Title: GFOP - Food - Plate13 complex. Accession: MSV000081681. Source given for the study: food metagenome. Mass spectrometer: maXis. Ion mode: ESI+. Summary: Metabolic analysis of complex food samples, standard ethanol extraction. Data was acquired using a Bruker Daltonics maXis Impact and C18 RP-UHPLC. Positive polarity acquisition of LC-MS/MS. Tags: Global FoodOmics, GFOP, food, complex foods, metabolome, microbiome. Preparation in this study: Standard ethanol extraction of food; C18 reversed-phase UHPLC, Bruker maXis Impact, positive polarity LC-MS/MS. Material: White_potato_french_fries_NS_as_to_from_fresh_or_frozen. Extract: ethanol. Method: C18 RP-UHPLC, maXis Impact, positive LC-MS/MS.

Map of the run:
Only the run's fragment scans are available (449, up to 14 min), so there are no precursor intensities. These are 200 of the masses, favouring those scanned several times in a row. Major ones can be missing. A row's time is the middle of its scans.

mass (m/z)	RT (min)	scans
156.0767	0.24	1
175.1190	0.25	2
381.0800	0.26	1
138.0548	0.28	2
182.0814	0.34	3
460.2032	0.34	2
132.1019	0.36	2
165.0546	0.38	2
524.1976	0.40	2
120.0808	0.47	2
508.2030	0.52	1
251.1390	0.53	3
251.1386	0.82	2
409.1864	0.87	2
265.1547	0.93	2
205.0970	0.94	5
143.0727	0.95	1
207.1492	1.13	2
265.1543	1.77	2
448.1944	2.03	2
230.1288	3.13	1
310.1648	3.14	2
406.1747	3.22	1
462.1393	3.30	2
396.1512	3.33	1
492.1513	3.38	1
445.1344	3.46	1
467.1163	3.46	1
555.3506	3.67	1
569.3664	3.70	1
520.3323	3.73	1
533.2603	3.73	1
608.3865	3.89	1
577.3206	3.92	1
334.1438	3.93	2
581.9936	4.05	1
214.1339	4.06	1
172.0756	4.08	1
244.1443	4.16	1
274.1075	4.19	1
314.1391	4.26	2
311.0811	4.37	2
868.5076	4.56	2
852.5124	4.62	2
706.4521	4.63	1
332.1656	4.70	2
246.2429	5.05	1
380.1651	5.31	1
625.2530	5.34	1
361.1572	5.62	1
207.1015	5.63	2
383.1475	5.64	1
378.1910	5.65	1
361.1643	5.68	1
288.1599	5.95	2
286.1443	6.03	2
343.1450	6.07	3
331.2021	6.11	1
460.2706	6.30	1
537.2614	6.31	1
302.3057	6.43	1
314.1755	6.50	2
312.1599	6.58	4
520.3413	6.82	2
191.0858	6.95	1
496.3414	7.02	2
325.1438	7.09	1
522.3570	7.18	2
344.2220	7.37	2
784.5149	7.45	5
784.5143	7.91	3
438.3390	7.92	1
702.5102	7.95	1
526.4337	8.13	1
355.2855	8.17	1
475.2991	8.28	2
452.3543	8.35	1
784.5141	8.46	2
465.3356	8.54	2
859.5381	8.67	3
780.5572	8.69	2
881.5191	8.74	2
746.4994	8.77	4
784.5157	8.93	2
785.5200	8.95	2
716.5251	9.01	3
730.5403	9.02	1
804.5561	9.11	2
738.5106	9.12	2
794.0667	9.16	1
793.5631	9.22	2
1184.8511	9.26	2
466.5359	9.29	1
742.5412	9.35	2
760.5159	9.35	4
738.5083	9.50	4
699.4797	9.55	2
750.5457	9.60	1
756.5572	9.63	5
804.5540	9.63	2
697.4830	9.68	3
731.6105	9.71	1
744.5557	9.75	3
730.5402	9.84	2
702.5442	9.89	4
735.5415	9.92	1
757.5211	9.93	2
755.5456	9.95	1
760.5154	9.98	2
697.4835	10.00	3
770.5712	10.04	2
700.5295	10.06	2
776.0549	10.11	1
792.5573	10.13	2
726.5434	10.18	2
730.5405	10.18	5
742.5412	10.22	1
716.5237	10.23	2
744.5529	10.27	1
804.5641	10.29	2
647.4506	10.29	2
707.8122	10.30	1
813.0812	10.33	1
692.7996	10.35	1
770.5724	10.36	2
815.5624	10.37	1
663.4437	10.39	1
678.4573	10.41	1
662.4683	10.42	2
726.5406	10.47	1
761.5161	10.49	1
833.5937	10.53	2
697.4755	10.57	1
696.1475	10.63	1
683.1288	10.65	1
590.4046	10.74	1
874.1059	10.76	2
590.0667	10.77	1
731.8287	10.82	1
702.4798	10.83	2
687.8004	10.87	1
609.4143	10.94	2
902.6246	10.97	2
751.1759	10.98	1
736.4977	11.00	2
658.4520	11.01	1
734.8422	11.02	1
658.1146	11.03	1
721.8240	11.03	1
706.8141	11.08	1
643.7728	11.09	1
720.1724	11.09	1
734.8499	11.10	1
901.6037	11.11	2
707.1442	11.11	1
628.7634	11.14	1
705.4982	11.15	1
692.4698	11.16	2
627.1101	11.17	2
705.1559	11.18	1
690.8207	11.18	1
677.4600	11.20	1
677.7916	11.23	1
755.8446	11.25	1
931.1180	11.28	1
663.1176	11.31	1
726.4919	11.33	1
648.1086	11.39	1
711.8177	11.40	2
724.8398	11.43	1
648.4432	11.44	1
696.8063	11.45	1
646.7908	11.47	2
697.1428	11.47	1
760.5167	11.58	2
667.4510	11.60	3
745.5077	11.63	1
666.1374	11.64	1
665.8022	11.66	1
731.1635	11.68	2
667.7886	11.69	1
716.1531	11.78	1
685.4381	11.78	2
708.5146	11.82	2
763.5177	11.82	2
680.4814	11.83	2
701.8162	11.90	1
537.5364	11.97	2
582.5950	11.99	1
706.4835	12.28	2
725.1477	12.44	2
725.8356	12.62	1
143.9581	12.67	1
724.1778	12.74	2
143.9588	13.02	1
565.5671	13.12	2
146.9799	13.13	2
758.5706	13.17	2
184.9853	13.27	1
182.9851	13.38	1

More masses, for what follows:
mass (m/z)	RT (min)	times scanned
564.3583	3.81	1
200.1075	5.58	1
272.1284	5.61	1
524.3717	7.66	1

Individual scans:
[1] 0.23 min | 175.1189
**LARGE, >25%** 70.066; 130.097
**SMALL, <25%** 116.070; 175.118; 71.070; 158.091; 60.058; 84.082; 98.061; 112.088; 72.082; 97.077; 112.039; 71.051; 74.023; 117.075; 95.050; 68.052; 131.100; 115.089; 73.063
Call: [M+H]+, C6H14N4O2, N=C(N)NCCCC(N)C(=O)O, Arginine [level 2] Isomers are not excluded.
Peak formulas, by exact mass:
70.066 = C4H8N+
72.082 = C4H10N+
112.088 = C5H10N3+
116.070 = C5H10NO2+ from *CCCC(N)C(=O)O
130.097 = C5H12N3O+
175.118 = C6H15N4O2+ (precursor)

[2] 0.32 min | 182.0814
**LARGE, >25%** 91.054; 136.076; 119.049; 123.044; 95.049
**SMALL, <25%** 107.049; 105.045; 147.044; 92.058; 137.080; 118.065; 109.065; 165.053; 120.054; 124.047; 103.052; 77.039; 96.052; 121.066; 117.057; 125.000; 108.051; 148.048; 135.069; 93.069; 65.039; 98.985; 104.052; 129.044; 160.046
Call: [M+H]+ of Tyrosine (C9H11NO3); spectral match. NC(Cc1ccc(O)cc1)C(=O)O.
Peak formulas, by exact mass:
65.039 = C5H5+
77.039 = C6H5+ phenyl
91.054 = C7H7+ benzyl/tropylium
93.069 = C7H9+
95.049 = C6H7O+ from *c1ccc(O)cc1
107.049 = C7H7O+ hydroxybenzyl
109.065 = C7H9O+ from *Cc1ccc(O)cc1
118.065 = C8H8N+
119.049 = C8H7O+
121.066 = C8H9O+
123.044 = C7H7O2+
136.076 = C8H10NO+ tyrosine immonium
147.044 = C9H7O2+

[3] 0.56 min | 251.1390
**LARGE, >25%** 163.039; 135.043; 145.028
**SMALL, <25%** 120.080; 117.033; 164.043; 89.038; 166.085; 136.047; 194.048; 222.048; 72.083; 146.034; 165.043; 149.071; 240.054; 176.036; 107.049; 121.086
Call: [M+H]+ of C13H18N2O3, probably Caffeoyl putrescin, NCCCCNC(=O)C=Cc1ccc(O)c(O)c1. Confidence 0.87. Class: Cinnamic acids and derivatives.
Peak formulas, by exact mass:
117.033 = C8H5O+
120.080 = C8H10N+
163.039 = C9H7O3+ caffeoyl acylium
Candidates for C13H18N2O3 [M+H]+, with the chance of each:
Caffeoyl putrescin, NCCCCNC(=O)C=Cc1ccc(O)c(O)c1: 0.87
not listed: 0.13

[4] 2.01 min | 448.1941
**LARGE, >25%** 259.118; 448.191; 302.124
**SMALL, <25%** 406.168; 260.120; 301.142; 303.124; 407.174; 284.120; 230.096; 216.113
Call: [M+H]+ of C19H25N7O6; best candidate, uncertain: NC1=NC2NCC(CNc3ccc(C(=O)NC(CCC(=O)O)C(=O)O)cc3)NC2C(=O)N1. Confidence 0.60. Class: Carboxylic acids and derivatives.
Peak formulas, by exact mass:
216.113 = C12H14N3O+
302.124 = C14H16N5O3+
448.191 = C19H26N7O6+ (precursor)
Candidates for C19H25N7O6 [M+H]+, with the chance of each:
NC1=NC2NCC(CNc3ccc(C(=O)NC(CCC(=O)O)C(=O)O)cc3)NC2C(=O)N1: 0.60
not listed: 0.40

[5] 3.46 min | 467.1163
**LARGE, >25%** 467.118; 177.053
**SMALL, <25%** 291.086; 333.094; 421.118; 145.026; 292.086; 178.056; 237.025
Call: Likely COc1cc(C=CC(=O)OCC(O)COC2OC(C(=O)O)C(O)C(O)C2O)ccc1O or a close isomer (C19H24O12, [M+Na]+). Confidence 0.79.
Peak formulas, by exact mass:
145.026 = C7H6NaO2+
177.053 = C8H10NaO3+
237.025 = C7H9O9+
333.094 = C15H18NaO7+
467.118 = C19H24NaO12+ (precursor)
Candidates for C19H24O12 [M+Na]+, with the chance of each:
COc1cc(C=CC(=O)OCC(O)COC2OC(C(=O)O)C(O)C(O)C2O)ccc1O: 0.20
COc1cc(C=CC(=O)OCC(CO)OC2OC(C(=O)O)C(O)C(O)C2O)ccc1O (in silico): 0.04
not listed: 0.76

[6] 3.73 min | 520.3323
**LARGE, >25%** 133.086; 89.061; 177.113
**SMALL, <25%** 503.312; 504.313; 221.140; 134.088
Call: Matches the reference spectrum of undecaethylene glycol. Formula C22H46O12, ion [M+NH4]+, structure OCCOCCOCCOCCOCCOCCOCCOCCOCCOCCOCCO.
Peak formulas, by exact mass:
89.061 = C4H9O2+ from *CCOCCO
133.086 = C6H13O3+ from *CCOCCOCCO
177.113 = C8H17O4+ from *CCOCCOCCOCCO
221.140 = C10H21O5+ from *CCOCCOCCOCCOCCO

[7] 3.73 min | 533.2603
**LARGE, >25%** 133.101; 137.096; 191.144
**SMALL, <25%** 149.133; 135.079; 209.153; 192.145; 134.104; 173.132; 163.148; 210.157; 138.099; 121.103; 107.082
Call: Tentatively CC1=CC(=O)CC(C)(C)C1C=CC(C)OC1OC(CO)C(O)C(O)C1OC1OC(CO)C(O)C(O)C1O or a related isomer (C25H40O12, [M+H]+). Confidence 0.51.
Peak formulas, by exact mass:
133.101 = C10H13+
137.096 = C9H13O+
149.133 = C11H17+
163.148 = C12H19+
173.132 = C13H17+
191.144 = C13H19O+
209.153 = C13H21O2+
Candidates for C25H40O12 [M+H]+, with the chance of each:
CC1=CC(=O)CC(C)(C)C1C=CC(C)OC1OC(CO)C(O)C(O)C1OC1OC(CO)C(O)C(O)C1O: 0.12
CC1=CC(=O)CC(C)(C)C1C=CC(C)OC1OC(COC2OC(CO)C(O)C(O)C2O)C(O)C(O)C1O: 0.11
not listed: 0.77

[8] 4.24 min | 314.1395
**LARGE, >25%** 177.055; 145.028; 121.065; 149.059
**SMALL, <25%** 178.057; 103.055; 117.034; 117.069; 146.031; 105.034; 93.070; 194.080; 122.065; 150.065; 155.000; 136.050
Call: [M+H]+, C18H19NO4, O=C(C=Cc1ccc(O)c(OC)c1)NCCc1ccc(O)cc1, feruloyltyramine [level 2].
Peak formulas, by exact mass:
93.070 = C7H9+
103.055 = C8H7+
117.034 = C8H5O+
121.065 = C8H9O+ from *CCc1ccc(O)cc1
145.028 = C9H5O2+
149.059 = C9H9O2+ from *C=Cc1ccc(O)c(OC)c1
177.055 = C10H9O3+ feruloyl acylium

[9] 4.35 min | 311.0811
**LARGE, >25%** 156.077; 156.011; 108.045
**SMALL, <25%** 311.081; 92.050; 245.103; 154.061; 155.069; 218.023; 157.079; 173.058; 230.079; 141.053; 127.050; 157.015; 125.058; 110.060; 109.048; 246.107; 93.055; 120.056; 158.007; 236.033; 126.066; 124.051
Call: [M+H]+ of C12H14N4O4S, probably Sulfadimethoxine, COc1cc(NS(=O)(=O)c2ccc(N)cc2)nc(OC)n1. Confidence 0.79. Class: Benzene and substituted derivatives.
Peak formulas, by exact mass:
92.050 = C6H6N+ from *c1ccc(N)cc1
108.045 = C6H6NO+
154.061 = C6H8N3O2+ from *Nc1cc(OC)nc(OC)n1
156.011 = C6H6NO2S+ from *S(=O)(=O)c1ccc(N)cc1
156.077 = C6H10N3O2+ from *Nc1cc(OC)nc(OC)n1
218.023 = C6H8N3O4S+ from *S(=O)(=O)Nc1cc(OC)nc(OC)n1
245.103 = C12H13N4O2+
311.081 = C12H15N4O4S+ (precursor)
Candidates for C12H14N4O4S [M+H]+, with the chance of each:
Sulfadimethoxine, COc1cc(NS(=O)(=O)c2ccc(N)cc2)nc(OC)n1: 0.79
sulphamoprine, COc1cc(OC)nc(NS(=O)(=O)c2ccc(N)cc2)n1: 0.09
Sulfadoxine, COc1ncnc(NS(=O)(=O)c2ccc(N)cc2)c1OC: 0.05
not listed: 0.07

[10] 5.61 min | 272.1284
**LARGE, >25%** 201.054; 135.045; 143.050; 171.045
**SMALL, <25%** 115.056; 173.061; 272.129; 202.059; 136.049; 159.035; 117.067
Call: C16H17NO3, seen as [M+H]+. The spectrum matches Piperyline, O=C(C=CC=Cc1ccc2c(c1)OCO2)N1CCCC1 (MSI level 2). Class: Organoheterocyclic compounds > Benzodioxoles.
Peak formulas, by exact mass:
135.045 = C8H7O2+
143.050 = C10H7O+
171.045 = C11H7O2+
173.061 = C11H9O2+ from *C=CC=Cc1ccc2c(c1)OCO2
201.054 = C12H9O3+ from *C(=O)C=CC=Cc1ccc2c(c1)OCO2
272.129 = C16H18NO3+ (precursor)

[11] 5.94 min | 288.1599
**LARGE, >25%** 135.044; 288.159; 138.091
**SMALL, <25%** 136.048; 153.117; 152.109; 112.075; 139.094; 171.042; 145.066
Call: C17H21NO3, seen as [M+H]+. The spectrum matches Piperanine, O=C(C=CCCc1ccc2c(c1)OCO2)N1CCCCC1 (MSI level 2).
Peak formulas, by exact mass:
135.044 = C8H7O2+ methylenedioxybenzyl or methoxybenzoyl
138.091 = C8H12NO+ from *C=CC(=O)N1CCCCC1
288.159 = C17H22NO3+ (precursor)

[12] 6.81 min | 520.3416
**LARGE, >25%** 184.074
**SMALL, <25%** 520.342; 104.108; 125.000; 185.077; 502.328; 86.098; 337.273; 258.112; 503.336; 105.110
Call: Fragments are those of a lysophosphatidylcholine. Mass fits LPC 18:2, C26H50NO7P, as [M+H]+. The chain is known only by its carbons and double bonds.
Peak formulas, by exact mass:
104.108 = C5H14NO+
125.000 = C2H6O4P+
184.074 = C5H15NO4P+
502.328 = C26H49NO6P+
520.342 = C26H51NO7P+ (precursor)

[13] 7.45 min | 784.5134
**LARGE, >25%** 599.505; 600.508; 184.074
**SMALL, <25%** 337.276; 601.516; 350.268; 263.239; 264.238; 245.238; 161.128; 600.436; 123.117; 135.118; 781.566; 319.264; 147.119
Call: Lipid: PS 36:4 (C42H74NO10P, [M+H]+). Sum composition; the individual chains are not resolved.
Peak formulas, by exact mass:
263.239 = C18H31O+
337.276 = C21H37O3+
350.268 = C21H36NO3+
599.505 = C39H67O4+
601.516 = C39H69O4+

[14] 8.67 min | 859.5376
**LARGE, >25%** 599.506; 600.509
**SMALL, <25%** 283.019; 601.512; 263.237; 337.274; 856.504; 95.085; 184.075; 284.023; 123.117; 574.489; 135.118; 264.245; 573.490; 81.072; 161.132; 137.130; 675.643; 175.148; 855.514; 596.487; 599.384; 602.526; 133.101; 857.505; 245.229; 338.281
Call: Tentatively the lipid PI 36:4 (C45H79O13P, [M+H]+). Confidence 0.60.
Peak formulas, by exact mass:
263.237 = C18H31O+
337.274 = C21H37O3+
599.506 = C39H67O4+

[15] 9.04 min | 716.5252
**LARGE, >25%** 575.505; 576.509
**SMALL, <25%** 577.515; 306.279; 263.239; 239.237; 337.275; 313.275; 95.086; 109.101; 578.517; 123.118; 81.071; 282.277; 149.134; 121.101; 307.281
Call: Level 3: PE 34:2 | C39H74NO8P | [M+H]+. Only the total of carbons and double bonds is known.
Peak formulas, by exact mass:
306.279 = C20H36NO+
575.505 = C37H67O4+

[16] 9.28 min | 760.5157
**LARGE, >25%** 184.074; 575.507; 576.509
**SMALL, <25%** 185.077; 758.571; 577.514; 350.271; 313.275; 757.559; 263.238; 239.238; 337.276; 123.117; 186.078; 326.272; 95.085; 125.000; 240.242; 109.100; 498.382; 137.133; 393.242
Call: Level 3: PS 34:2 | C40H74NO10P | [M+H]+. Only the total of carbons and double bonds is known.
Peak formulas, by exact mass:
313.275 = C19H37O3+
350.271 = C21H36NO3+
575.507 = C37H67O4+

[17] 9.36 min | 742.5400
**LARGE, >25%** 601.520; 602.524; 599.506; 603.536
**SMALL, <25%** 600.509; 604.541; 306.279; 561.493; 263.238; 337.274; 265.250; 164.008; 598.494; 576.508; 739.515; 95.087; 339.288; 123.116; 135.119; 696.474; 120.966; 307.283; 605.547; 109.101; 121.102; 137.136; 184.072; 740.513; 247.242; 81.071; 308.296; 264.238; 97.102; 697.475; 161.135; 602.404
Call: phosphatidylethanolamine; PE 36:3; C41H76NO8P; [M+H]+. Only the total of carbons and double bonds is known.
Peak formulas, by exact mass:
95.087 = C7H11+
123.116 = C9H15+
263.238 = C18H31O+
306.279 = C20H36NO+
337.274 = C21H37O3+
339.288 = C21H39O3+
576.508 = C33H71NO4P+
598.494 = C35H69NO4P+
599.506 = C39H67O4+
601.520 = C39H69O4+
603.536 = C39H71O4+

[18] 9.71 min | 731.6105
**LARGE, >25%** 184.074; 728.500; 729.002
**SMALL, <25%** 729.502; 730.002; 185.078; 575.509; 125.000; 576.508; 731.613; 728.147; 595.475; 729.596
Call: sphingomyelin; SM 36:1;O2; C41H83N2O6P; [M+H]+.
Peak formulas, by exact mass:
184.074 = C5H15NO4P+
731.613 = C41H84N2O6P+ (precursor)

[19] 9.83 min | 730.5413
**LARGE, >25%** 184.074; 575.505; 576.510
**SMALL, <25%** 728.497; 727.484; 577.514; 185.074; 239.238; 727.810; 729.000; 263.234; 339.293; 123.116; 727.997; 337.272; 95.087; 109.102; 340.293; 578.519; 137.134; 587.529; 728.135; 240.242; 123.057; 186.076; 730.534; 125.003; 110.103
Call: Fragments are those of a phosphatidylcholine. Mass fits PC 32:2, C40H76NO8P, as [M+H]+. Only the total of carbons and double bonds is known.
Peak formulas, by exact mass:
184.074 = C5H15NO4P+
239.238 = C16H31O+
575.505 = C37H67O4+
730.534 = C40H77NO8P+ (precursor)

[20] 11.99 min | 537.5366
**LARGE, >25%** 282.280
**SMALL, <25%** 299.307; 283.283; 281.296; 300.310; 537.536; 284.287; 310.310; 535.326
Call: Tentatively N-[2-(hexadecanoylamino)ethyl]hexadecanamide, CCCCCCCCCCCCCCCC(=O)NCCNC(=O)CCCCCCCCCCCCCCC or a related isomer (C34H68N2O2, [M+H]+). Confidence 0.68. Class: Fatty Acyls.
Peak formulas, by exact mass:
281.296 = C18H37N2+
282.280 = C18H36NO+
299.307 = C18H39N2O+
537.536 = C34H69N2O2+ (precursor)

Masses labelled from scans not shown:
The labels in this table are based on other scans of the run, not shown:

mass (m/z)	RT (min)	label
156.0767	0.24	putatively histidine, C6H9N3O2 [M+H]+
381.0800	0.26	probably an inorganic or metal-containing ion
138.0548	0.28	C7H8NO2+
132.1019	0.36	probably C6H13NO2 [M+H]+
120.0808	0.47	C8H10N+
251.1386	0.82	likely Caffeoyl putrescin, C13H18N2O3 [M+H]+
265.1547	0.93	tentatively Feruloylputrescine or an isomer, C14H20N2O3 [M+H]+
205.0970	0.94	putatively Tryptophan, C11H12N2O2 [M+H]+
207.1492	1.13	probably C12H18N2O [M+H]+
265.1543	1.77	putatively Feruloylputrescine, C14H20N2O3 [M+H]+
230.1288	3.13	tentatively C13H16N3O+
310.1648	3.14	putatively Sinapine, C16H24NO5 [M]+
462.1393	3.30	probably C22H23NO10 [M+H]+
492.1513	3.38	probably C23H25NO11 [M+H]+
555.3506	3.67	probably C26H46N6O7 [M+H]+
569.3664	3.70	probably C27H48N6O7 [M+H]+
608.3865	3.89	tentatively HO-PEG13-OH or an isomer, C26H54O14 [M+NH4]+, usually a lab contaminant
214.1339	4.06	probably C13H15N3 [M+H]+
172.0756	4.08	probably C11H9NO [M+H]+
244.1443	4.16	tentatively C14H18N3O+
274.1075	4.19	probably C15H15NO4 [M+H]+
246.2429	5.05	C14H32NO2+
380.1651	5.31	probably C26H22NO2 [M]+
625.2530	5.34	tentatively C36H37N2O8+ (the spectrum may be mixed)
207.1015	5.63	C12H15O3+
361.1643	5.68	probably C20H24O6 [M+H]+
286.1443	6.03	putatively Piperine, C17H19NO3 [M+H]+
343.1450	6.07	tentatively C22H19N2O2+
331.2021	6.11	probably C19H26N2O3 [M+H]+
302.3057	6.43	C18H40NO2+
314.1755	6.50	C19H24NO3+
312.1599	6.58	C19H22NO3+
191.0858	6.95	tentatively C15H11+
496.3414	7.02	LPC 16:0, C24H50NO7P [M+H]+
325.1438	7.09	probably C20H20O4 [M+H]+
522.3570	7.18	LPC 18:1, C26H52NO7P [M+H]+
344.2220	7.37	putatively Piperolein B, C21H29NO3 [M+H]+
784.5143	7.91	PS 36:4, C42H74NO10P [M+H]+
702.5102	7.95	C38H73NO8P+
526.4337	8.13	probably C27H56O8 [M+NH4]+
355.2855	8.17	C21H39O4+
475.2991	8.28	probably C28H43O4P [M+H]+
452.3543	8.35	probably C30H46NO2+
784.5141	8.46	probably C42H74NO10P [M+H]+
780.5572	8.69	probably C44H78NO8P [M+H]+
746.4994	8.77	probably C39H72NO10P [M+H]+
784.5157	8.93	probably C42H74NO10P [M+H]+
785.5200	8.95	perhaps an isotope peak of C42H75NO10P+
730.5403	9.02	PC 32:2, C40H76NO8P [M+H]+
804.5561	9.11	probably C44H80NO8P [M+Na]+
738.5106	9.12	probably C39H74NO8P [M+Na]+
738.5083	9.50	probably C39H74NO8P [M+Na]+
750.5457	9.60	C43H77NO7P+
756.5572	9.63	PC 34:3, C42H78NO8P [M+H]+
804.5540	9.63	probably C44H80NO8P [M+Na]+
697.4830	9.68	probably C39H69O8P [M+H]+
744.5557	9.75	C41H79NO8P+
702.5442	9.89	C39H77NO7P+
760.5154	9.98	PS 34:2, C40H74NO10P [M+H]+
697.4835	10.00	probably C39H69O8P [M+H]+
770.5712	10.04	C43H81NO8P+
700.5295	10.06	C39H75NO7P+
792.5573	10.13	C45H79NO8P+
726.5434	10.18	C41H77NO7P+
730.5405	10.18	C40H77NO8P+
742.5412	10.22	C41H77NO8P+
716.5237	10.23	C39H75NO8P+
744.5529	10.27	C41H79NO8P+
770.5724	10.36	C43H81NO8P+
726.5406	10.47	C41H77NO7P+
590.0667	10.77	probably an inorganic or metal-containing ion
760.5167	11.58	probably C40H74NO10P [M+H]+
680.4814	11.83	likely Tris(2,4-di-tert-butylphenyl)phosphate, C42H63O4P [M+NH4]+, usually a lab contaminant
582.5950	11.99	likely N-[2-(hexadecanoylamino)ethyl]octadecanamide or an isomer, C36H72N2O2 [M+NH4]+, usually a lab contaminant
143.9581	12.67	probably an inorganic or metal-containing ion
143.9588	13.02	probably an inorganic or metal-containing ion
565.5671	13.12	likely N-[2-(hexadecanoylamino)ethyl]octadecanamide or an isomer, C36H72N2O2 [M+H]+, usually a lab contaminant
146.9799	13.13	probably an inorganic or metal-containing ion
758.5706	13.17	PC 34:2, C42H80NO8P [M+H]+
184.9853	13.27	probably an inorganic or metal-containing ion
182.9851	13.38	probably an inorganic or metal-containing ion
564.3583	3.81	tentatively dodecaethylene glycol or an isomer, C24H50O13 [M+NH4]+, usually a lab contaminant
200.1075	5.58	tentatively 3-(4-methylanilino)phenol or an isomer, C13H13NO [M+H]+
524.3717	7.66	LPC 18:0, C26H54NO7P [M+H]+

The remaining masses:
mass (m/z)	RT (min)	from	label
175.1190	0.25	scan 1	putatively Arginine, C6H14N4O2 [M+H]+
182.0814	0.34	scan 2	putatively Tyrosine, C9H11NO3 [M+H]+
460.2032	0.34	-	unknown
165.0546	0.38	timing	probably [M+H-NH3]+ of the molecule that gives 182.0814 (putatively Tyrosine)
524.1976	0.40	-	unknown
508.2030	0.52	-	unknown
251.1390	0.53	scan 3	likely Caffeoyl putrescin, C13H18N2O3 [M+H]+
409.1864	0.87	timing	probably [2M+H]+ of the molecule that gives 205.0970 (putatively Tryptophan)
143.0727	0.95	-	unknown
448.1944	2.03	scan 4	tentatively NC1=NC2NCC(CNc3ccc(C(=O)NC(CCC(=O)O)C(=O)O)cc3)NC2C(=O)N1, C19H25N7O6 [M+H]+
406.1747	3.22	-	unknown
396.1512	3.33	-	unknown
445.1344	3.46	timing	probably [M+H]+ of the molecule that gives 467.1163 (C19H24O12)
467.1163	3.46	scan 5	likely COc1cc(C=CC(=O)OCC(O)COC2OC(C(=O)O)C(O)C(O)C2O)ccc1O or an isomer, C19H24O12 [M+Na]+
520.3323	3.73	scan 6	putatively undecaethylene glycol, C22H46O12 [M+NH4]+, usually a lab contaminant
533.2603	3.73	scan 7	tentatively CC1=CC(=O)CC(C)(C)C1C=CC(C)OC1OC(CO)C(O)C(O)C1OC1OC(CO)C(O)C(O)C1O or an isomer, C25H40O12 [M+H]+
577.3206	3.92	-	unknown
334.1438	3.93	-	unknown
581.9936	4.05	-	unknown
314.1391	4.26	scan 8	putatively feruloyltyramine, C18H19NO4 [M+H]+
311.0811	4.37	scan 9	likely Sulfadimethoxine, C12H14N4O4S [M+H]+, often an added standard
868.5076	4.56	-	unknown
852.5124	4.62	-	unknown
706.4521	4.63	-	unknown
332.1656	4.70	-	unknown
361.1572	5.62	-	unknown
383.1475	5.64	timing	probably [M+Na]+ of the molecule that gives 361.1643 (C20H24O6)
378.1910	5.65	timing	probably [M+NH4]+ of the molecule that gives 361.1643 (C20H24O6)
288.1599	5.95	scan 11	putatively Piperanine, C17H21NO3 [M+H]+
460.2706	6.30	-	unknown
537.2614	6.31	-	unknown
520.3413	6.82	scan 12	LPC 18:2, C26H50NO7P [M+H]+
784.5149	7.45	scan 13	PS 36:4, C42H74NO10P [M+H]+
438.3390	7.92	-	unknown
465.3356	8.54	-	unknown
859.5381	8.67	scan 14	tentatively PI 36:4, C45H79O13P [M+H]+
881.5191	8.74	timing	probably [M+Na]+ of the molecule that gives 859.5381 (tentatively PI 36:4)
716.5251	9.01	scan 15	PE 34:2, C39H74NO8P [M+H]+
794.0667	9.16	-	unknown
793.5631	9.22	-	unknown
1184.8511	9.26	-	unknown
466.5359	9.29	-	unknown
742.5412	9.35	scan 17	PE 36:3, C41H76NO8P [M+H]+
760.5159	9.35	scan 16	PS 34:2, C40H74NO10P [M+H]+
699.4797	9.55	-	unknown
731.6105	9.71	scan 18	SM 36:1;O2, C41H83N2O6P [M+H]+
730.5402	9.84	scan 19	PC 32:2, C40H76NO8P [M+H]+
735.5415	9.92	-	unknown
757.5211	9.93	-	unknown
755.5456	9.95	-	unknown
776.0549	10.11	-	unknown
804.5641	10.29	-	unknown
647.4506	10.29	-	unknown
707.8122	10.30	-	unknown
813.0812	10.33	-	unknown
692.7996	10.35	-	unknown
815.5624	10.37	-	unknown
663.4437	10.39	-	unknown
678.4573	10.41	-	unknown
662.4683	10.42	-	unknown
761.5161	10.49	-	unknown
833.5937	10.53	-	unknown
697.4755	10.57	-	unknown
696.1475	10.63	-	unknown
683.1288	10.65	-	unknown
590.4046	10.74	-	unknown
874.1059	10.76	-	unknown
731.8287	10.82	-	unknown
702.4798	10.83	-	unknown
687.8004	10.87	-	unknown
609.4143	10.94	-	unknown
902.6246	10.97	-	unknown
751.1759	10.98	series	probably an ethoxylated polymer, in a series 44.026 Da apart in neutral mass
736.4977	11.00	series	probably an ethoxylated polymer, in a series 44.026 Da apart in neutral mass
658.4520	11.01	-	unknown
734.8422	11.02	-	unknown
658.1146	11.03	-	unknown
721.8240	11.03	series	probably an ethoxylated polymer, in a series 44.026 Da apart in neutral mass
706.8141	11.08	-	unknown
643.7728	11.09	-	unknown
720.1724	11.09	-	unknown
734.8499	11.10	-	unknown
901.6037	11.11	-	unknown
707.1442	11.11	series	probably an ethoxylated polymer, in a series 44.026 Da apart in neutral mass
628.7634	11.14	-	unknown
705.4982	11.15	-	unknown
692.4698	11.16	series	probably an ethoxylated polymer, in a series 44.026 Da apart in neutral mass
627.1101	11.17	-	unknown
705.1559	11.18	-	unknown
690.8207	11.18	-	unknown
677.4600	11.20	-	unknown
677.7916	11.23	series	probably an ethoxylated polymer, in a series 44.026 Da apart in neutral mass
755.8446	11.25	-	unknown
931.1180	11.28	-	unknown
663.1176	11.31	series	probably an ethoxylated polymer, in a series 44.026 Da apart in neutral mass
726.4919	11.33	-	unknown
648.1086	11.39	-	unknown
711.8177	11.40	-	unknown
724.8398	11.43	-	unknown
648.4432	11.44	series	probably an ethoxylated polymer, in a series 44.026 Da apart in neutral mass
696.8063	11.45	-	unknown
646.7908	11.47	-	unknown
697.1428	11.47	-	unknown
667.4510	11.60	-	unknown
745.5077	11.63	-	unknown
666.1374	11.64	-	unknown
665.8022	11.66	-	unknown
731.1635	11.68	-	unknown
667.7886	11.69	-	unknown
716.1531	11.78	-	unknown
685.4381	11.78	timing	probably [M+Na]+ of the molecule that gives 680.4814 (likely Tris(2,4-di-tert-butylphenyl)phosphate), usually a lab contaminant
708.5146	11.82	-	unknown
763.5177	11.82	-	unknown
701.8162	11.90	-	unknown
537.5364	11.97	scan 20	tentatively N-[2-(hexadecanoylamino)ethyl]hexadecanamide or an isomer, C34H68N2O2 [M+H]+, usually a lab contaminant
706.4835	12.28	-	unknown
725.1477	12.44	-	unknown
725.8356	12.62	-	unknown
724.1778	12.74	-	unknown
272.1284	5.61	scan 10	putatively Piperyline, C16H17NO3 [M+H]+

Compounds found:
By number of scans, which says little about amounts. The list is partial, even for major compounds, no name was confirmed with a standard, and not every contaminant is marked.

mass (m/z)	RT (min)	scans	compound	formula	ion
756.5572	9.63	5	PC 34:3	C42H78NO8P	[M+H]+
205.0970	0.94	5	putatively Tryptophan	C11H12N2O2	[M+H]+
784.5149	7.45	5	PS 36:4	C42H74NO10P	[M+H]+
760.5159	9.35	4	PS 34:2	C40H74NO10P	[M+H]+
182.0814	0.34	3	putatively Tyrosine	C9H11NO3	[M+H]+
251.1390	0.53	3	likely Caffeoyl putrescin	C13H18N2O3	[M+H]+
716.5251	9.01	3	PE 34:2	C39H74NO8P	[M+H]+
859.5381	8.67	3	tentatively PI 36:4	C45H79O13P	[M+H]+
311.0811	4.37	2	likely Sulfadimethoxine, often an added standard	C12H14N4O4S	[M+H]+
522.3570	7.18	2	LPC 18:1	C26H52NO7P	[M+H]+
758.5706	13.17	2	PC 34:2	C42H80NO8P	[M+H]+
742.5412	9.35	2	PE 36:3	C41H76NO8P	[M+H]+
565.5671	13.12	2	likely N-[2-(hexadecanoylamino)ethyl]octadecanamide or an isomer, usually a lab contaminant	C36H72N2O2	[M+H]+
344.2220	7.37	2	putatively Piperolein B	C21H29NO3	[M+H]+
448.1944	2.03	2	tentatively NC1=NC2NCC(CNc3ccc(C(=O)NC(CCC(=O)O)C(=O)O)cc3)NC2C(=O)N1	C19H25N7O6	[M+H]+
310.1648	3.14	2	putatively Sinapine	C16H24NO5	[M]+
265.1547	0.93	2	tentatively Feruloylputrescine or an isomer	C14H20N2O3	[M+H]+
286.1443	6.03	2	putatively Piperine	C17H19NO3	[M+H]+
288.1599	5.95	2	putatively Piperanine	C17H21NO3	[M+H]+
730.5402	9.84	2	PC 32:2	C40H76NO8P	[M+H]+
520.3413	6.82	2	LPC 18:2	C26H50NO7P	[M+H]+
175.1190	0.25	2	putatively Arginine	C6H14N4O2	[M+H]+
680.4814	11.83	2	likely Tris(2,4-di-tert-butylphenyl)phosphate, usually a lab contaminant	C42H63O4P	[M+NH4]+
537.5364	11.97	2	tentatively N-[2-(hexadecanoylamino)ethyl]hexadecanamide or an isomer, usually a lab contaminant	C34H68N2O2	[M+H]+
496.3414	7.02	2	LPC 16:0	C24H50NO7P	[M+H]+
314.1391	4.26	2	putatively feruloyltyramine	C18H19NO4	[M+H]+
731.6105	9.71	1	SM 36:1;O2	C41H83N2O6P	[M+H]+
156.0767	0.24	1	putatively histidine	C6H9N3O2	[M+H]+
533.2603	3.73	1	tentatively CC1=CC(=O)CC(C)(C)C1C=CC(C)OC1OC(CO)C(O)C(O)C1OC1OC(CO)C(O)C(O)C1O or an isomer	C25H40O12	[M+H]+
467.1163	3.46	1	likely COc1cc(C=CC(=O)OCC(O)COC2OC(C(=O)O)C(O)C(O)C2O)ccc1O or an isomer	C19H24O12	[M+Na]+
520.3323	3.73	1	putatively undecaethylene glycol, usually a lab contaminant	C22H46O12	[M+NH4]+
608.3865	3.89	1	tentatively HO-PEG13-OH or an isomer, usually a lab contaminant	C26H54O14	[M+NH4]+
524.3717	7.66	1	LPC 18:0	C26H54NO7P	[M+H]+
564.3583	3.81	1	tentatively dodecaethylene glycol or an isomer, usually a lab contaminant	C24H50O13	[M+NH4]+
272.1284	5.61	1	putatively Piperyline	C16H17NO3	[M+H]+
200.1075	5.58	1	tentatively 3-(4-methylanilino)phenol or an isomer	C13H13NO	[M+H]+